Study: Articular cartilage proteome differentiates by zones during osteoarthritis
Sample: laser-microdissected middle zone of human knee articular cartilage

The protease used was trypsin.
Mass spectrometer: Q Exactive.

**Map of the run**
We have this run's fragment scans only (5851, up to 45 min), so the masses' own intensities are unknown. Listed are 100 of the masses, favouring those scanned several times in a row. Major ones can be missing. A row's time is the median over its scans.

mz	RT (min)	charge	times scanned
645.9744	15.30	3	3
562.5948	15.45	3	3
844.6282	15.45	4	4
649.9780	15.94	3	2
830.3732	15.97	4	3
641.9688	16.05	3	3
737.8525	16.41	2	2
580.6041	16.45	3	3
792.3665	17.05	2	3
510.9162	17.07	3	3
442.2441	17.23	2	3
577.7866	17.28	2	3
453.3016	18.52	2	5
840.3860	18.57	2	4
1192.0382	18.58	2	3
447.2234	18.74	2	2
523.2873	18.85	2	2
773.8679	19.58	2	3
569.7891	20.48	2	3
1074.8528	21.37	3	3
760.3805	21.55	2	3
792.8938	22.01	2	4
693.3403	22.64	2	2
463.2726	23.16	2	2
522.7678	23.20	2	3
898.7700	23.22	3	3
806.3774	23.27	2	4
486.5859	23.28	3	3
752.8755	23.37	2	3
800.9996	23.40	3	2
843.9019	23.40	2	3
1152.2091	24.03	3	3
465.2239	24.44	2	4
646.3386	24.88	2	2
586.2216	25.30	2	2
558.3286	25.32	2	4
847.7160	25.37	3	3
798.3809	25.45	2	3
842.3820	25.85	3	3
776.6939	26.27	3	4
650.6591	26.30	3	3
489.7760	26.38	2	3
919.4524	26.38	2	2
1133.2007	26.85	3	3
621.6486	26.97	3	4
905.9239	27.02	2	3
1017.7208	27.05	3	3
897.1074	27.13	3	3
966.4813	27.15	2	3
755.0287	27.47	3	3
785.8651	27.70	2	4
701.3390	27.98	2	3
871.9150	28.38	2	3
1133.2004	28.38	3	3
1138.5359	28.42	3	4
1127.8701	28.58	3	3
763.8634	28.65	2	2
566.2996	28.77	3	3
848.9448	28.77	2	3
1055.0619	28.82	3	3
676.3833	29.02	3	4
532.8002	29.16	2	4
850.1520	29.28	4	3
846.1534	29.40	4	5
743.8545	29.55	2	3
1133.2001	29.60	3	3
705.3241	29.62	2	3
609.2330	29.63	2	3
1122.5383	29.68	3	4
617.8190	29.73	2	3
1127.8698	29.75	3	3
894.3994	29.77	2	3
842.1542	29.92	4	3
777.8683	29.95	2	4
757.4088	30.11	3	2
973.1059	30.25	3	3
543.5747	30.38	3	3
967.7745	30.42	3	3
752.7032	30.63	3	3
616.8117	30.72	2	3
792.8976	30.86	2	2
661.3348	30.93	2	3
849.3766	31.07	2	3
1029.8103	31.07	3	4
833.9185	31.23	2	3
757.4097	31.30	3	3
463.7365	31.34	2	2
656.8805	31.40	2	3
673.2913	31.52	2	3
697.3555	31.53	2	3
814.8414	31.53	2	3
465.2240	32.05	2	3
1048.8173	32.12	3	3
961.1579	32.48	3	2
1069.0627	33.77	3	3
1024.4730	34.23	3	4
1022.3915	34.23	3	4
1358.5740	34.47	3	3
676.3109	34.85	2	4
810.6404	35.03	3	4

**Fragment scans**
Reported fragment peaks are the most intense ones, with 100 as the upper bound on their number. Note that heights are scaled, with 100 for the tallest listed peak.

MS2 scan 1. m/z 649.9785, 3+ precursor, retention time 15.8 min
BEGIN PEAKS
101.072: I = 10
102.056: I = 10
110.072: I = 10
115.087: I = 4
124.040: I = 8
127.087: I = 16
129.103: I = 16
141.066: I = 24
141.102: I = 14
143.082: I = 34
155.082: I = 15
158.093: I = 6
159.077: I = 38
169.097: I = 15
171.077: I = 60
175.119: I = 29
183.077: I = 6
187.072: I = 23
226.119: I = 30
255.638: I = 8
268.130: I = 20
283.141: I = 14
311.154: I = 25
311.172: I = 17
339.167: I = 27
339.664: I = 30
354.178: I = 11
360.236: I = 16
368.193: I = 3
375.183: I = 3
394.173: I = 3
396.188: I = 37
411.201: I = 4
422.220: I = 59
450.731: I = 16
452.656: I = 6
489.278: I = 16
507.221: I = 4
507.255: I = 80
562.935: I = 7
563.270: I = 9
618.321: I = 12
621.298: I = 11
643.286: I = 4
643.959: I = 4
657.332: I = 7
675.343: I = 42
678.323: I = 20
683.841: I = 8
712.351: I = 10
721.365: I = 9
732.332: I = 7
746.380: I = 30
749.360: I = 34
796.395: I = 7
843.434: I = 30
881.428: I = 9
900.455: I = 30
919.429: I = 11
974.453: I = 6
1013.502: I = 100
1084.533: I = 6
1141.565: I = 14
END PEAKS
Peak identities: 175.119 y1 | 360.236 y3 | 489.278 y4 | 618.321 y5 | 675.343 y6 | 1013.502 y10 | 507.255 y10 2+ | 881.428 y19 2+ | 187.072 b2 | 158.093 y1-NH3 | 657.332 y6-H2O | 159.077 a2 | 226.119 internal-AGP | 283.141 internal-GPQ | 339.167 internal-PGPS | 354.178 internal-AGPQ | 396.188 internal-PGPSG | 101.072 imm Q | 102.056 imm E
Matches:
1. GEPGSAGPQGPPGPSGEEGKR - 90%

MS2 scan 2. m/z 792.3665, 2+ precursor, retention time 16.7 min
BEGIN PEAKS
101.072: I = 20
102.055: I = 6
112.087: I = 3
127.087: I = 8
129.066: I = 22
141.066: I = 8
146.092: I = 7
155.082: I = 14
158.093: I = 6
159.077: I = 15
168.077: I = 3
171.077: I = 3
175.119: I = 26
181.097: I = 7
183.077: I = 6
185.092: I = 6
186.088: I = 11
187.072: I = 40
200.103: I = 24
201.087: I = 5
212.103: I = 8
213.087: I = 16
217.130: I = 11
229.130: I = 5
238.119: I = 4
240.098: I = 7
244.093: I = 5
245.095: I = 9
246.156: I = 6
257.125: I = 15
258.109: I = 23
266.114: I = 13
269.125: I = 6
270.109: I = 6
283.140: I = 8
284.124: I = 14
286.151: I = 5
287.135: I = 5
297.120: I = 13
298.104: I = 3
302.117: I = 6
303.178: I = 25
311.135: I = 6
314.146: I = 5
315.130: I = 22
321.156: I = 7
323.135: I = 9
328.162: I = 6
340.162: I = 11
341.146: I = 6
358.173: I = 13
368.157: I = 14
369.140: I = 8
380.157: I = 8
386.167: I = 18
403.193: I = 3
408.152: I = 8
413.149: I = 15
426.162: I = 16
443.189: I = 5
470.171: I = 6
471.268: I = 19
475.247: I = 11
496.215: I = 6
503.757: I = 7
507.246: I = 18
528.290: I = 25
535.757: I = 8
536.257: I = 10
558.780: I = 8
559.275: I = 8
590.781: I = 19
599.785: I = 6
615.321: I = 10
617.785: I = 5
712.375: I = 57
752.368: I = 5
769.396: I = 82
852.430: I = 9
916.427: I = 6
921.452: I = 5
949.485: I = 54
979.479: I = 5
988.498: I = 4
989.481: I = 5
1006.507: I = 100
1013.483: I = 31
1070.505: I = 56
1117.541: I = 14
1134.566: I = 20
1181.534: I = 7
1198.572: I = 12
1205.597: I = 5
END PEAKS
Peak identities: 175.119 y1 | 246.156 y2 | 303.178 y3 | 471.268 y5 | 528.290 y6 | 615.321 y7 | 712.375 y8 | 769.396 y9 | 916.427 y10 | 1013.483 y11 | 507.246 y11 2+ | 1070.505 y12 | 535.757 y12 2+ | 1198.572 y13 | 599.785 y13 2+ | 187.072 b2 | 258.109 b3 | 315.130 b4 | 386.167 b5 | 158.093 y1-NH3 | 229.130 y2-NH3 | 286.151 y3-NH3 | 752.368 y9-NH3 | 852.430 y10-CH4SO | 949.485 y11-CH4SO | 475.247 y11-CH4SO 2+ | 1006.507 y12-CH4SO | 503.757 y12-CH4SO 2+ | 1134.566 y13-CH4SO | 1181.534 y13-NH3 | 590.781 y13-H2O 2+ | 1205.597 y14-CH4SO | 240.098 b3-H2O | 297.120 b4-H2O | 368.157 b5-H2O | 496.215 b6-H2O | 159.077 a2 | 287.135 a4 | 358.173 a5 | 127.087 internal-GP-CO | 129.066 internal-AG | 155.082 internal-GP | 183.077 internal-EA-H2O | 185.092 internal-PS | 186.088 internal-QG | 200.103 internal-AQ | 201.087 internal-EA | 245.095 internal-PM[Oxidation] | 257.125 internal-GAQ | 283.140 internal-QGP | 302.117 internal-GPM[Oxidation] | 314.146 internal-GAQG | 328.162 internal-AGAQ | 101.072 imm Q | 102.055 imm E | 112.087 imm R-NH3 | 536.257 y12 2+ iso1
Matches:
1. GEAGAQGPM[Oxidation]GPSGPAGAR - 99%

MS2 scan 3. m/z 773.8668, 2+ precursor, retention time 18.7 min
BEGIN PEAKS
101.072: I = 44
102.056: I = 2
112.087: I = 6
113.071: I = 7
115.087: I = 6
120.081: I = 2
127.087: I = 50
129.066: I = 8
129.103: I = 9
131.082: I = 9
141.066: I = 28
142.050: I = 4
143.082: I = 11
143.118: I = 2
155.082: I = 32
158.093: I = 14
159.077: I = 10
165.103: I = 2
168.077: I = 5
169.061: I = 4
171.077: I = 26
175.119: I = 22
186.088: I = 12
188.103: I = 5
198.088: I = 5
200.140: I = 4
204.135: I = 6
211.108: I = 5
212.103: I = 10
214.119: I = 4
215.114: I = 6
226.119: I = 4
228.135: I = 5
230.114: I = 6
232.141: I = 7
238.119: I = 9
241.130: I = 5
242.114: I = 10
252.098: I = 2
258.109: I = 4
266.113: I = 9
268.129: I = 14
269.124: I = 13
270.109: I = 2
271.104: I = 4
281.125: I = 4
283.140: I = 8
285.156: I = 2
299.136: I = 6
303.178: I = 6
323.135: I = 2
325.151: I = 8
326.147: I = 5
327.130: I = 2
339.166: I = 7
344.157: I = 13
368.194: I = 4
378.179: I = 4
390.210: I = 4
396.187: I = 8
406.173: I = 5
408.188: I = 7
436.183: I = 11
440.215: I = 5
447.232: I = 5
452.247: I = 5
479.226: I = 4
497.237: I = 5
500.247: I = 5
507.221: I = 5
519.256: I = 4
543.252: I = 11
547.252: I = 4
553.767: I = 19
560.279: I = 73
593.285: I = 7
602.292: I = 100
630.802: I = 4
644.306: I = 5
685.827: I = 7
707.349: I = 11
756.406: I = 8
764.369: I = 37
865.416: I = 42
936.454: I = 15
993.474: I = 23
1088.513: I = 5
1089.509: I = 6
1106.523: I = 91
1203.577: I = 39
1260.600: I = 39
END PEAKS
Peak identities: 175.119 y1 | 232.141 y2 | 303.178 y3 | 390.210 y4 | 447.232 y5 | 560.279 y6 | 707.349 y7 | 764.369 y8 | 865.416 y9 | 936.454 y10 | 993.474 y11 | 497.237 y11 2+ | 1106.523 y12 | 553.767 y12 2+ | 1203.577 y13 | 602.292 y13 2+ | 1260.600 y14 | 630.802 y14 2+ | 159.077 b2 | 344.157 b4 | 158.093 y1-NH3 | 215.114 y2-NH3 | 543.252 y6-NH3 | 1088.513 y12-H2O | 593.285 y13-H2O 2+ | 685.827 y15-H2O 2+ | 141.066 b2-H2O | 269.124 b3-H2O | 270.109 b3-NH3 | 326.147 b4-H2O | 327.130 b4-NH3 | 131.082 a2 | 127.087 internal-GP-CO | 129.066 internal-GA | 143.082 internal-P[Oxidation]G-CO | 155.082 internal-GP | 171.077 internal-P[Oxidation]G | 186.088 internal-QG | 211.108 internal-PP[Oxidation] | 212.103 internal-TQ-H2O | 230.114 internal-TQ | 242.114 internal-P[Oxidation]GA | 258.109 internal-P[Oxidation]GS | 268.129 internal-GPP[Oxidation] | 283.140 internal-QGP | 325.151 internal-GPP[Oxidation]G | 339.166 internal-PP[Oxidation]GA | 396.187 internal-QGPP[Oxidation] | 440.215 internal-PP[Oxidation]GAT | 547.252 internal-P[Oxidation]GATGF | 101.072 imm Q | 112.087 imm R-NH3 | 120.081 imm F | 1089.509 y12-H2O iso1
Matches:
1. GTQGPP[Oxidation]GATGFP[Oxidation]GSAGR - 90%

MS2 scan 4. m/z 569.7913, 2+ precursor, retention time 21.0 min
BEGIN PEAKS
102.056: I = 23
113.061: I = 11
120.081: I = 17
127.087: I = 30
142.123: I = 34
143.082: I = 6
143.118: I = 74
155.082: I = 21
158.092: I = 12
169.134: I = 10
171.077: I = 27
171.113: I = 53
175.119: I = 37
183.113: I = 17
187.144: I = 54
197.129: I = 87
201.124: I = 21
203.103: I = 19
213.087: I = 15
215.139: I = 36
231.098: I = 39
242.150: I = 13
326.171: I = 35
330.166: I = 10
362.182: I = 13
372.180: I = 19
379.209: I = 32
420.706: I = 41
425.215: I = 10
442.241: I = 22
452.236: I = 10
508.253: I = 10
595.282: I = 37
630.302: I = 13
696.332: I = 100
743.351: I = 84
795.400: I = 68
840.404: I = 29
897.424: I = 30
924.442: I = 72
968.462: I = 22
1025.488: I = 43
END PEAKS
Peak identities: 175.119 y1 | 379.209 y3 | 508.253 y4 | 595.282 y5 | 696.332 y6 | 795.400 y7 | 924.442 y8 | 1025.488 y9 | 215.139 b2 | 158.092 y1-NH3 | 362.182 y3-NH3 | 197.129 b2-H2O | 326.171 b3-H2O | 187.144 a2 | 183.113 internal-VT-H2O | 201.124 internal-VT | 203.103 internal-TE-CO | 213.087 internal-TE-H2O | 231.098 internal-TE | 330.166 internal-TEV | 102.056 imm E | 120.081 imm F
Matches:
1. ITEVTSEGFR - 99%

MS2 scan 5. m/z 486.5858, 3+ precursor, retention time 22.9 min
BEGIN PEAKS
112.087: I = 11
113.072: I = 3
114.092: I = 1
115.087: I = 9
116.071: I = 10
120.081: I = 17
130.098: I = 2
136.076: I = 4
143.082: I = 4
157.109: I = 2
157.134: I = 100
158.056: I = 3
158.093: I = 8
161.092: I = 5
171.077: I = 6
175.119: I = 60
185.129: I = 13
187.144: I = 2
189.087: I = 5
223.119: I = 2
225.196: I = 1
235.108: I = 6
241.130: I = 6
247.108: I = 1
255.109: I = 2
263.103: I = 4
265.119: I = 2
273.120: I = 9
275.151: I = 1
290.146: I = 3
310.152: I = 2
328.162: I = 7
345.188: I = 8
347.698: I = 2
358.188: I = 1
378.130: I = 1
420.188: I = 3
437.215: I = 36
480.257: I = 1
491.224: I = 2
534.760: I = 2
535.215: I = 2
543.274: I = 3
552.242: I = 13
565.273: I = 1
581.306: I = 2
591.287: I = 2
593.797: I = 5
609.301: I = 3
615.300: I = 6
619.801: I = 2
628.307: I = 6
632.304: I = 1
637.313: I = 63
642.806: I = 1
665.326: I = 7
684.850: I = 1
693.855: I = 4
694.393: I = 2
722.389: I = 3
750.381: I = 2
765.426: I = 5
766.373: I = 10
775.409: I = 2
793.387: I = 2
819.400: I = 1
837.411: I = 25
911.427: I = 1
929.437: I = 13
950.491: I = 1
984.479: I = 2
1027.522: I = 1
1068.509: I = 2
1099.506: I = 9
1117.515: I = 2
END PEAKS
Peak identities: 175.119 y1 | 290.146 y2 | 437.215 y3 | 552.242 y4 | 665.326 y5 | 766.373 y6 | 929.437 y7 | 543.274 y8 2+ | 593.797 y9 2+ | 637.313 y10 2+ | 693.855 y11 2+ | 185.129 b2 | 157.109 y1-H2O | 158.093 y1-NH3 | 273.120 y2-NH3 | 420.188 y3-NH3 | 535.215 y4-NH3 | 911.427 y7-H2O | 1068.509 y8-NH3 | 534.760 y8-NH3 2+ | 628.307 y10-H2O 2+ | 684.850 y11-H2O 2+ | 775.409 b7-H2O | 157.134 a2 | 161.092 internal-ST-CO | 171.077 internal-ST-H2O | 189.087 internal-ST | 235.108 internal-DF-CO | 247.108 internal-YT-H2O | 263.103 internal-DF | 265.119 internal-YT | 345.188 internal-STR | 378.130 internal-DFD | 112.087 imm R-NH3 | 120.081 imm F | 136.076 imm Y
Matches:
1. AISTRYTLDFDR - 99%

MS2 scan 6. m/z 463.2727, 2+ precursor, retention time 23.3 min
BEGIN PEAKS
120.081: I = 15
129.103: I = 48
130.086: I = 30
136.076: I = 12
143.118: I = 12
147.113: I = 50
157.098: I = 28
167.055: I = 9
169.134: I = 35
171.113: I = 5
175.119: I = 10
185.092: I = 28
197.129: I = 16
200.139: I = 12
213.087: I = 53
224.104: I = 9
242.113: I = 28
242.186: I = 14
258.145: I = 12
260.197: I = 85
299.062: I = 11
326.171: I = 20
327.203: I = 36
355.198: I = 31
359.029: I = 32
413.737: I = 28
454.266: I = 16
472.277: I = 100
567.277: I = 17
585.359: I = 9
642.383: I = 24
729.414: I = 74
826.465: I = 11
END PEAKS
Peak identities: 147.113 y1 | 260.197 y2 | 472.277 y4 | 585.359 y5 | 642.383 y6 | 729.414 y7 | 826.465 y8 | 413.737 y8 2+ | 197.129 b2 | 454.266 b5 | 129.103 y1-H2O | 130.086 y1-NH3 | 242.186 y2-H2O | 169.134 a2 | 143.118 internal-GL-CO | 157.098 internal-PS-CO | 171.113 internal-GL | 185.092 internal-PS | 213.087 internal-PD | 224.104 internal-PSG-H2O | 242.113 internal-PSG | 258.145 internal-SGL | 326.171 internal-LPD | 355.198 internal-PSGL | 567.277 internal-PSGLPD
Matches:
1. VPSGLPDLK - 99%

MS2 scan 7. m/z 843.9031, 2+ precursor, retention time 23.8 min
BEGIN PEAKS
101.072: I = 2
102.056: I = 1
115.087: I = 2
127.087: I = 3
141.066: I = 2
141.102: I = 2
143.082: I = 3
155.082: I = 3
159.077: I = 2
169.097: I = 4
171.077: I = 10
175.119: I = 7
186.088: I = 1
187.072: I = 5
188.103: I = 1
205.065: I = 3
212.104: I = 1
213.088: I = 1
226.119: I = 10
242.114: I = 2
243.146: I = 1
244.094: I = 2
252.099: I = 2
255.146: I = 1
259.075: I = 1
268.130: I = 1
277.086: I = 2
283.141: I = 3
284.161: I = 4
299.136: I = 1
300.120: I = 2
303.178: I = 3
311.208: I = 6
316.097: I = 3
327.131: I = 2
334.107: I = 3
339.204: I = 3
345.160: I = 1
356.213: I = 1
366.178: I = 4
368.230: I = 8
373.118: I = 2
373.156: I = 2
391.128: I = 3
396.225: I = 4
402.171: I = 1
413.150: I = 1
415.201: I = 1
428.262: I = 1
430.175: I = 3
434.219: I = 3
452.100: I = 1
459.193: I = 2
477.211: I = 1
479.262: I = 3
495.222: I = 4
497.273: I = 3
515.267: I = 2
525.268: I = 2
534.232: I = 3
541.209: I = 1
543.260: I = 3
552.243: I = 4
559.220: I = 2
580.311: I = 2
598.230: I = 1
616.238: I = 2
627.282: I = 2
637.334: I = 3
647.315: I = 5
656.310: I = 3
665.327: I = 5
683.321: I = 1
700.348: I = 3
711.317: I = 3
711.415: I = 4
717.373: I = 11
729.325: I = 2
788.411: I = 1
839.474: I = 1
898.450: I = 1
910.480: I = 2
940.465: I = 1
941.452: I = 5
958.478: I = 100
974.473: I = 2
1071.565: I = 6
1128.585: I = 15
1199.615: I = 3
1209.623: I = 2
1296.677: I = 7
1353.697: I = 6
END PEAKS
Peak identities: 175.119 y1 | 303.178 y3 | 434.219 y4 | 717.373 y7 | 788.411 y8 | 958.478 y10 | 1071.565 y11 | 1128.585 y12 | 1199.615 y13 | 1296.677 y14 | 1353.697 y15 | 187.072 b2 | 334.107 b3 | 391.128 b4 | 559.220 b6 | 616.238 b7 | 729.325 b8 | 700.348 y7-NH3 | 941.452 y10-NH3 | 316.097 b3-H2O | 327.131 b4-CH4SO | 373.118 b4-H2O | 495.222 b6-CH4SO | 541.209 b6-H2O | 552.243 b7-CH4SO | 598.230 b7-H2O | 665.327 b8-CH4SO | 711.317 b8-H2O | 159.077 a2 | 127.087 internal-GP-CO | 141.102 internal-PA-CO | 143.082 internal-P[Oxidation]G-CO | 155.082 internal-GP | 169.097 internal-PA | 171.077 internal-P[Oxidation]G | 205.065 internal-M[Oxidation]G | 226.119 internal-GPA | 242.114 internal-P[Oxidation]GA | 259.075 internal-EM[Oxidation]-H2O | 277.086 internal-EM[Oxidation] | 283.141 internal-GPAG | 284.161 internal-GIP[Oxidation] | 299.136 internal-GAP[Oxidation]G | 339.204 internal-PAGI | 373.156 internal-M[Oxidation]GPA | 415.201 internal-P[Oxidation]GLM | 525.268 internal-P[Oxidation]GAP[Oxidation]GL | 543.260 internal-P[Oxidation]GLMGA | 102.056 imm E
Matches:
1. GEM[Oxidation]GPAGIP[Oxidation]GAP[Oxidation]GLMGAR - 70%

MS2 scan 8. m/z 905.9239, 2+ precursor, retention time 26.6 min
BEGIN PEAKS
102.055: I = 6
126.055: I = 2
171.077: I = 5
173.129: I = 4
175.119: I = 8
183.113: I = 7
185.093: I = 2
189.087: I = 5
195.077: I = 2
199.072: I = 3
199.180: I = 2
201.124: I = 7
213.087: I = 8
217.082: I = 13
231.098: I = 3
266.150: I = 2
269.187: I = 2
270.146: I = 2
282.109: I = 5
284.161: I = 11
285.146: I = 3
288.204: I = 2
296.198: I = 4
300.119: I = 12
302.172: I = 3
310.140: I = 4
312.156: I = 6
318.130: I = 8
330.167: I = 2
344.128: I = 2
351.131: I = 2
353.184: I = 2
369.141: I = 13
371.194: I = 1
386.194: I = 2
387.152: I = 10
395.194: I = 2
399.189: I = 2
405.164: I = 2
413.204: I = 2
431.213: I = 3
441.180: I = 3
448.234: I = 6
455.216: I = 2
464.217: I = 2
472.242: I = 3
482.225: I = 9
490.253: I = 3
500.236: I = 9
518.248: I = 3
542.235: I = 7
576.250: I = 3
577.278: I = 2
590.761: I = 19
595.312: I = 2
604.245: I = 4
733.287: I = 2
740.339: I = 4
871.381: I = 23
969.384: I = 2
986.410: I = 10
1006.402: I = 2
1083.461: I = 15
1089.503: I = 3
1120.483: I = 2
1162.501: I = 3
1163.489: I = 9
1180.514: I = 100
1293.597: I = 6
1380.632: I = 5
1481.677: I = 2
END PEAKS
Peak identities: 175.119 y1 | 288.204 y2 | 448.234 y3 | 577.278 y4 | 740.339 y5 | 871.381 y6 | 986.410 y7 | 1083.461 y8 | 542.235 y8 2+ | 1180.514 y9 | 590.761 y9 2+ | 1293.597 y10 | 1380.632 y11 | 1481.677 y12 | 201.124 b2 | 330.167 b3 | 431.213 b4 | 518.248 b5 | 969.384 y7-NH3 | 1162.501 y9-H2O | 1163.489 y9-NH3 | 183.113 b2-H2O | 312.156 b3-H2O | 413.204 b4-H2O | 500.236 b5-H2O | 173.129 a2 | 302.172 a3 | 490.253 a5 | 171.077 internal-TS-H2O | 185.093 internal-PD-CO | 189.087 internal-TS | 199.072 internal-SE-H2O | 213.087 internal-PD | 217.082 internal-SE | 231.098 internal-ET | 300.119 internal-SET-H2O | 310.140 internal-PPD | 318.130 internal-SET | 344.128 internal-PDM | 405.164 internal-SETS | 441.180 internal-PPDM | 604.245 internal-PPDMY | 733.287 internal-PPDMYE | 102.055 imm E
Matches:
1. ISETSLPPDMYEC[Carbamidomethyl]LR - 99%

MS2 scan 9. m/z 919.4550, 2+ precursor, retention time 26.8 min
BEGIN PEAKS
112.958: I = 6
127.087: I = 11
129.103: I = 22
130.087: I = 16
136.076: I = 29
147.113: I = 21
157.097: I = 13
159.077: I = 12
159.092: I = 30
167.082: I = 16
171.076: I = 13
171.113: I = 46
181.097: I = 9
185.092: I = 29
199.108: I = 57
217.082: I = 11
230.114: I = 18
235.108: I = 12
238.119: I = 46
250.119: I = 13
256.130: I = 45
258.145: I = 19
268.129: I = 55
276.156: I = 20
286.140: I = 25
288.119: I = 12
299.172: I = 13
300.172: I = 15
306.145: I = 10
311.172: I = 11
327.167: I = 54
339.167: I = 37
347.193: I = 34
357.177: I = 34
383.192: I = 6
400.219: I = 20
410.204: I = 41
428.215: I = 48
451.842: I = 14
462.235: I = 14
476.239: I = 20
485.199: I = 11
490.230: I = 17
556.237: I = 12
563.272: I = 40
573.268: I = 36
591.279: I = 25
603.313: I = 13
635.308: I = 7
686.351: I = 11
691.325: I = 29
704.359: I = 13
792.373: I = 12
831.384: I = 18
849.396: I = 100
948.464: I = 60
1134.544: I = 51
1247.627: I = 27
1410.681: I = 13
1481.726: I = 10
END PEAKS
Peak identities: 147.113 y1 | 276.156 y2 | 347.193 y3 | 476.239 y4 | 563.272 y5 | 691.325 y7 | 792.373 y8 | 849.396 y9 | 948.464 y10 | 1134.544 y11 | 1247.627 y12 | 1410.681 y13 | 1481.726 y14 | 199.108 b2 | 286.140 b3 | 357.177 b4 | 428.215 b5 | 591.279 b6 | 704.359 b7 | 129.103 y1-H2O | 130.087 y1-NH3 | 831.384 y9-H2O | 181.097 b2-H2O | 268.129 b3-H2O | 339.167 b4-H2O | 410.204 b5-H2O | 573.268 b6-H2O | 686.351 b7-H2O | 171.113 a2 | 258.145 a3 | 400.219 a5 | 157.097 internal-VG | 159.077 internal-SA | 167.082 internal-PS-H2O | 185.092 internal-PS | 217.082 internal-SE | 230.114 internal-SAA | 235.108 internal-AY | 238.119 internal-PSA-H2O | 256.130 internal-PSA | 288.119 internal-ASE | 300.172 internal-LW | 306.145 internal-AAY | 327.167 internal-PSAA | 490.230 internal-PSAAY | 603.313 internal-PSAAYL | 136.076 imm Y | 159.092 imm W
Matches:
1. TPSAAYLWVGTGASEAEK - 99%

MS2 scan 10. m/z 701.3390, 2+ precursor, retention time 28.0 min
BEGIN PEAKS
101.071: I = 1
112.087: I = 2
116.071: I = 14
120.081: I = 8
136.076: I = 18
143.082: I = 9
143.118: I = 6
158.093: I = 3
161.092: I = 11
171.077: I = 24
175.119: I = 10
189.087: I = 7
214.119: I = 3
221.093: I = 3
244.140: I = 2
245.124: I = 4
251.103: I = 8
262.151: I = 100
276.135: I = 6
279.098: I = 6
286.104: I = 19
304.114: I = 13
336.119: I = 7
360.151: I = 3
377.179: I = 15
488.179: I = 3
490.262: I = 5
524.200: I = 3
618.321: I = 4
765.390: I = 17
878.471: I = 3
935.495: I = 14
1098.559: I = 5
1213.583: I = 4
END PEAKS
Peak identities: 175.119 y1 | 262.151 y2 | 377.179 y3 | 490.262 y4 | 618.321 y5 | 765.390 y6 | 878.471 y7 | 935.495 y8 | 1098.559 y9 | 1213.583 y10 | 189.087 b2 | 304.114 b3 | 524.200 b5 | 158.093 y1-NH3 | 244.140 y2-H2O | 245.124 y2-NH3 | 360.151 y3-NH3 | 171.077 b2-H2O | 286.104 b3-H2O | 161.092 a2 | 221.093 internal-YG | 251.103 internal-DY-CO | 276.135 internal-FQ | 279.098 internal-DY | 336.119 internal-DYG | 101.071 imm Q | 112.087 imm R-NH3 | 120.081 imm F | 136.076 imm Y
Matches:
1. STDYGIFQIN[Deamidated]SR - 99%

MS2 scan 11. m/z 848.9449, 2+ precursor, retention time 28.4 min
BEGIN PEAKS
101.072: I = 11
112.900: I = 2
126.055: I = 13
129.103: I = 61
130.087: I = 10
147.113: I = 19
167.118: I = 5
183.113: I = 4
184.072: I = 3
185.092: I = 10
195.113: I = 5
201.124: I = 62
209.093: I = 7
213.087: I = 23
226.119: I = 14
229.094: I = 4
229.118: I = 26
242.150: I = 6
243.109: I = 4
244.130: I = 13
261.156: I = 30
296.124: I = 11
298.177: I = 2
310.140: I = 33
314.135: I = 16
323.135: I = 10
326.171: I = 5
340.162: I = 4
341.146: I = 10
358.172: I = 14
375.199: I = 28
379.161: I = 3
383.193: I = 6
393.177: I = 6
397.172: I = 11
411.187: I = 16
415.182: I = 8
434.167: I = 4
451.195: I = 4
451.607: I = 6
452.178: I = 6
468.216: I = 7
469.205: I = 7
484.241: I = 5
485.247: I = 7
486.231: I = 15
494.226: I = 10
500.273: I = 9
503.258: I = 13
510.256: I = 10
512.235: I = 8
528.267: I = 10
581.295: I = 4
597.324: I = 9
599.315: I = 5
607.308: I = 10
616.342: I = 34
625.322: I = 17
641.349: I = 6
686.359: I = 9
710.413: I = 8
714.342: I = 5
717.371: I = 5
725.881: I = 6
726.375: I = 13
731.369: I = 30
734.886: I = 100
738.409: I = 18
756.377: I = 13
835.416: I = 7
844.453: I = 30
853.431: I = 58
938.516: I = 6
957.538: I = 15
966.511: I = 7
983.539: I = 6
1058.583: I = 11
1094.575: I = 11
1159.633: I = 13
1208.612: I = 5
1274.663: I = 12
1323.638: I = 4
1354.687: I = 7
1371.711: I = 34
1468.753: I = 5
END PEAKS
Peak identities: 147.113 y1 | 261.156 y2 | 375.199 y3 | 503.258 y4 | 616.342 y5 | 731.369 y6 | 844.453 y7 | 957.538 y8 | 1058.583 y9 | 1159.633 y10 | 1274.663 y11 | 1371.711 y12 | 686.359 y12 2+ | 1468.753 y13 | 734.886 y13 2+ | 229.118 b2 | 326.171 b3 | 853.431 b8 | 966.511 b9 | 129.103 y1-H2O | 130.087 y1-NH3 | 244.130 y2-NH3 | 358.172 y3-NH3 | 485.247 y4-H2O | 486.231 y4-NH3 | 599.315 y5-NH3 | 714.342 y6-NH3 | 1354.687 y12-NH3 | 725.881 y13-H2O 2+ | 726.375 y13-NH3 2+ | 835.416 b8-H2O | 201.124 a2 | 298.177 a3 | 938.516 a9 | 167.118 internal-PP-CO | 185.092 internal-PD-CO | 195.113 internal-PP | 213.087 internal-PD | 229.094 internal-NN | 242.150 internal-LQ | 243.109 internal-QN | 296.124 internal-PDT-H2O | 310.140 internal-PPD | 314.135 internal-PDT | 411.187 internal-PPDT | 415.182 internal-PDTT | 512.235 internal-PPDTT | 528.267 internal-PDTTL | 625.322 internal-PPDTTL | 641.349 internal-PDTTLL | 101.072 imm Q
Matches:
1. DLPPDTTLLDLQNNK - 99%

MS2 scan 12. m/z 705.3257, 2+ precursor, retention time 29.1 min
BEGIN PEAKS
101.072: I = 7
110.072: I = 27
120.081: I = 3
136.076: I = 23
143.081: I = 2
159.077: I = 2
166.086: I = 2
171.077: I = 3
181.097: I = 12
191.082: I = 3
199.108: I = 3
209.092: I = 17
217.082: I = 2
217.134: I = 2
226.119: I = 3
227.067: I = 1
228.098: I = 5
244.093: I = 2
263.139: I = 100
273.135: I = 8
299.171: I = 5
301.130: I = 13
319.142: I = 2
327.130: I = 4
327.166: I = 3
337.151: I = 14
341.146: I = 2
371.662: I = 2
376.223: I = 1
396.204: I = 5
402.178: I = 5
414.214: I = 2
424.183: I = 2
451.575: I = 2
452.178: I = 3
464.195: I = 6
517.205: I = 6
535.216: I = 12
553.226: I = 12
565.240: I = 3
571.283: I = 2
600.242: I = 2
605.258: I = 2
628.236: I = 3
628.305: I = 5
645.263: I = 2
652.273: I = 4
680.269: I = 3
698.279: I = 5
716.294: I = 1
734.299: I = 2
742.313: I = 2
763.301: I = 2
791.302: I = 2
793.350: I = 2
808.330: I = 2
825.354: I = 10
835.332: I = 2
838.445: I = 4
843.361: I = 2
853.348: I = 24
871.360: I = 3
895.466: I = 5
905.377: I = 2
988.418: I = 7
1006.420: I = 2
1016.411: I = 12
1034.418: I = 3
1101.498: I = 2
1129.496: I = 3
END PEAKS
Peak identities: 166.086 y1 | 263.139 y2 | 376.223 y3 | 734.299 b6 | 871.360 b7 | 1034.418 b8 | 209.092 b2-H2O | 337.151 b3-H2O | 452.178 b4-H2O | 553.226 b5-H2O | 716.294 b6-H2O | 853.348 b7-H2O | 1016.411 b8-H2O | 1129.496 b9-H2O | 199.108 a2 | 327.166 a3 | 843.361 a7 | 217.082 internal-DT | 226.119 internal-PQ | 244.093 internal-QD | 273.135 internal-YH-CO | 301.130 internal-YH | 341.146 internal-PQD | 402.178 internal-TYH | 414.214 internal-HYL | 464.195 internal-YHY | 517.205 internal-DTYH | 565.240 internal-TYHY | 605.258 internal-PQDTY | 742.313 internal-PQDTYH | 101.072 imm Q | 110.072 imm H | 120.081 imm F | 136.076 imm Y
Matches:
1. EPQDTYHYLPF - 99%

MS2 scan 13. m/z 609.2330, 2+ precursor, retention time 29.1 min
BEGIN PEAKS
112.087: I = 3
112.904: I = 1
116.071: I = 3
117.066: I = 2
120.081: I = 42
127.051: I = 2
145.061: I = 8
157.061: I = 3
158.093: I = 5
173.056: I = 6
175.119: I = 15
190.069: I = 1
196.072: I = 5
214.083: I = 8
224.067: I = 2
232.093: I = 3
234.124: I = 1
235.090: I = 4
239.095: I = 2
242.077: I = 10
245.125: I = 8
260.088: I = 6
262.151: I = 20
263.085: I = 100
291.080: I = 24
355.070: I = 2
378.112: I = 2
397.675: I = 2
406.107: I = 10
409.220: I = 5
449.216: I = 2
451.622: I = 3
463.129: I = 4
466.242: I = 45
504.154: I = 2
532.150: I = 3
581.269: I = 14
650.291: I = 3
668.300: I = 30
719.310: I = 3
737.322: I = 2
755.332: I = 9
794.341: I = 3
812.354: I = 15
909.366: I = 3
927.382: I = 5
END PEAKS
Peak identities: 175.119 y1 | 262.151 y2 | 409.220 y3 | 466.242 y4 | 581.269 y5 | 668.300 y6 | 755.332 y7 | 812.354 y8 | 927.382 y9 | 291.080 b2 | 406.107 b3 | 463.129 b4 | 158.093 y1-NH3 | 245.125 y2-NH3 | 449.216 y4-NH3 | 650.291 y6-H2O | 737.322 y7-H2O | 794.341 y8-H2O | 397.675 y8-H2O 2+ | 909.366 y9-H2O | 532.150 b5-H2O | 263.085 a2 | 378.112 a3 | 117.066 internal-GS-CO | 127.051 internal-GS-H2O | 145.061 internal-GS | 173.056 internal-DG | 214.083 internal-GSS-H2O | 232.093 internal-GSS | 242.077 internal-DGS-H2O | 260.088 internal-DGS | 112.087 imm R-NH3 | 120.081 imm F
Matches:
1. C[Pyro-carbamidomethyl]FDGSSDGFSR - 75%

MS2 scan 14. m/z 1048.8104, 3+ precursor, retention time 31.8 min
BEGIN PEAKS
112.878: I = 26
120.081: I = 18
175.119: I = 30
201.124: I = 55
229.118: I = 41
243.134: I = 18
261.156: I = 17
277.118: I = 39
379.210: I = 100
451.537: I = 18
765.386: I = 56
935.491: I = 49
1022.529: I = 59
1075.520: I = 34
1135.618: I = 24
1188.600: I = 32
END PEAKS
Peak identities: 175.119 y1 | 379.210 y3 | 765.386 y7 | 935.491 y9 | 1022.529 y10 | 1135.618 y11 | 229.118 b2 | 201.124 a2 | 120.081 imm F
Matches:
1. EVVTSEDGSDC[Carbamidomethyl]PEAM[Oxidation]DLGTLSGIGTLDGFR - 60%

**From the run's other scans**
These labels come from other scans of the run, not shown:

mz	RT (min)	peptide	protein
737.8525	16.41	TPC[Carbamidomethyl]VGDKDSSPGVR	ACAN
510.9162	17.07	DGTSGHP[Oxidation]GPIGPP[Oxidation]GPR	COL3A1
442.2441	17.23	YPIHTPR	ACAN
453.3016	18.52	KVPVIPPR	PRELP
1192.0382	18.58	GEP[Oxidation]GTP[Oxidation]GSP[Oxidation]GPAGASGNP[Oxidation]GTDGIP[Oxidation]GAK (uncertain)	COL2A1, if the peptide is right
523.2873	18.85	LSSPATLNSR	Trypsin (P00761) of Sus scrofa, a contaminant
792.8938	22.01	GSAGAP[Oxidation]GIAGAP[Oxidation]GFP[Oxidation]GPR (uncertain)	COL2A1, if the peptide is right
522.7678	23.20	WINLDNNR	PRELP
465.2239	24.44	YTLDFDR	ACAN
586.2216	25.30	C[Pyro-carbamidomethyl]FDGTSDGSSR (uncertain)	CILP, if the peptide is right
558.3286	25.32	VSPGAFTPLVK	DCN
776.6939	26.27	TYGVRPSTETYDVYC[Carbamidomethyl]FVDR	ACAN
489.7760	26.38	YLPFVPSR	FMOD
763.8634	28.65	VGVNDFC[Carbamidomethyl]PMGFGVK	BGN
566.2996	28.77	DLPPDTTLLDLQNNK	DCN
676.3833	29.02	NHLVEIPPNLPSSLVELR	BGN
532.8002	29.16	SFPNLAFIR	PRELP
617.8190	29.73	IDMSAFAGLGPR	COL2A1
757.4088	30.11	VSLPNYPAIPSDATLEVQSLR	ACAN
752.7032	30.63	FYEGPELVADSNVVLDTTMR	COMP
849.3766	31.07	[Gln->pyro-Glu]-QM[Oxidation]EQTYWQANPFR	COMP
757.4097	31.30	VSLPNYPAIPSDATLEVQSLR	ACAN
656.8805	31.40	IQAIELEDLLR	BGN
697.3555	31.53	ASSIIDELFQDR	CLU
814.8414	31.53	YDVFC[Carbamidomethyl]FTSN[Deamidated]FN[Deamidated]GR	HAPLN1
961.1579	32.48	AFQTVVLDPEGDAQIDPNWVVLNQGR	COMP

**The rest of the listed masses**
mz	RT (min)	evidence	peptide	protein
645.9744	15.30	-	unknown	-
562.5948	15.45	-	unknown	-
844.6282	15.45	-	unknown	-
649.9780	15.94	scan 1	GEPGSAGPQGPPGPSGEEGKR	COL1A2
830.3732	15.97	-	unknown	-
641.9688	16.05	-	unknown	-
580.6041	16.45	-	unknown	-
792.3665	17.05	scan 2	GEAGAQGPM[Oxidation]GPSGPAGAR	COL2A1
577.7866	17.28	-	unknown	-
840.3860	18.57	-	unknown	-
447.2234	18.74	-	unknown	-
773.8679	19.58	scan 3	GTQGPP[Oxidation]GATGFP[Oxidation]GSAGR	COL5A2
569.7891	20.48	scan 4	ITEVTSEGFR	COL12A1
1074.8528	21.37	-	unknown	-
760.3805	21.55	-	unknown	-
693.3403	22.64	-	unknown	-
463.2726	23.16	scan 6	VPSGLPDLK	BGN
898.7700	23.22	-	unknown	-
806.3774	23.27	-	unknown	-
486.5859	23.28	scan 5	AISTRYTLDFDR	ACAN
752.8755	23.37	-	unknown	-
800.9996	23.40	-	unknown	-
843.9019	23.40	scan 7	GEM[Oxidation]GPAGIP[Oxidation]GAP[Oxidation]GLMGAR (uncertain)	COL3A1, if the peptide is right
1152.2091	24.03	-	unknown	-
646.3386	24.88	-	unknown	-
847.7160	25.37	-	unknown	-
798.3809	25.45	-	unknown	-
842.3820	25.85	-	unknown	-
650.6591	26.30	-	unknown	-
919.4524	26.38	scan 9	TPSAAYLWVGTGASEAEK	GSN
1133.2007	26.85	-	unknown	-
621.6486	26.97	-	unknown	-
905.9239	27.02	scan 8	ISETSLPPDMYEC[Carbamidomethyl]LR	LUM
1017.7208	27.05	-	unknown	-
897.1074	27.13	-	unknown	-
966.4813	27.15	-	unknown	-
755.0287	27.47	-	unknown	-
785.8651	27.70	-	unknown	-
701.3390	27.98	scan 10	STDYGIFQIN[Deamidated]SR	LYZ
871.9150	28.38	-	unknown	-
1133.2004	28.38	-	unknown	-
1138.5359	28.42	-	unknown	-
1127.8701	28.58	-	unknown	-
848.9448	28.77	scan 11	DLPPDTTLLDLQNNK	DCN
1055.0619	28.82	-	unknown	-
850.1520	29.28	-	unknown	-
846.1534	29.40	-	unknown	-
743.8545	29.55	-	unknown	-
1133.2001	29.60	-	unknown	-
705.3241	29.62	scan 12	EPQDTYHYLPF	CLU
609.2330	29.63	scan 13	C[Pyro-carbamidomethyl]FDGSSDGFSR (uncertain)	CILP2, if the peptide is right
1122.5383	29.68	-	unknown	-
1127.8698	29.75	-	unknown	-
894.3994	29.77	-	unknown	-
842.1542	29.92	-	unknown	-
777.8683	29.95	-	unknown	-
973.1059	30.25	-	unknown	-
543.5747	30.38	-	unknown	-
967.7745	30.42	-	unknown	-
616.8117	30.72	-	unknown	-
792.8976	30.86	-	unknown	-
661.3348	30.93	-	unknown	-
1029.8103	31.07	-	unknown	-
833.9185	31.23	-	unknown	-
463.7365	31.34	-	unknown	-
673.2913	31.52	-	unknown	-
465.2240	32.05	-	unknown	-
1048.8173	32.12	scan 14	EVVTSEDGSDC[Carbamidomethyl]PEAM[Oxidation]DLGTLSGIGTLDGFR (uncertain)	FGA, if the peptide is right
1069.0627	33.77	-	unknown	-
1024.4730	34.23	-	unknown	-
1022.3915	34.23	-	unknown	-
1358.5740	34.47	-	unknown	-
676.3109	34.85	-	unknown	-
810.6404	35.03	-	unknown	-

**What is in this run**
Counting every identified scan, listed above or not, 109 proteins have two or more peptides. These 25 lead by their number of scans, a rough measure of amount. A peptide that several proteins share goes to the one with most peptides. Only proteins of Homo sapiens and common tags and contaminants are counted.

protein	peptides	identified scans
Collagen alpha-1(II) chain (COL2A1, P02458)	73	210
Aggrecan core protein (ACAN, P16112)	52	122
Collagen alpha-1(III) chain (COL3A1, P02461)	41	93
Fibronectin (FN1, P02751)	56	91
Cartilage oligomeric matrix protein (COMP, P49747)	36	73
Collagen alpha-3(VI) chain (COL6A3, P12111)	50	65
Biglycan (BGN, P21810)	20	50
Prolargin (PRELP, P51888)	17	47
Albumin (ALB, P02768)	30	43
Cartilage intermediate layer protein 1 (CILP, O75339)	27	43
Cartilage intermediate layer protein 2 (CILP2, Q8IUL8)	23	33
Hyaluronan and proteoglycan link protein 1 (HAPLN1, P10915)	17	33
Collagen alpha-1(XII) chain (COL12A1, Q99715)	31	32
Trypsin (P00761, Sus scrofa), a common contaminant	8	32
Thrombospondin-1 (THBS1, P07996)	26	31
Vimentin (VIM, P08670)	23	29
Decorin (DCN, P07585)	15	29
Fibrinogen alpha chain (FGA, P02671)	19	28
Clusterin (CLU, P10909)	19	27
Pyruvate kinase PKM (PKM, P14618)	16	20
Lumican (LUM, P51884)	10	19
Fibromodulin (FMOD, Q06828)	7	19
Fibrinogen beta chain (FGB, P02675)	15	18
Fibrinogen gamma chain (FGG, P02679)	13	18
Fibrillin-1 (FBN1, P35555)	15	17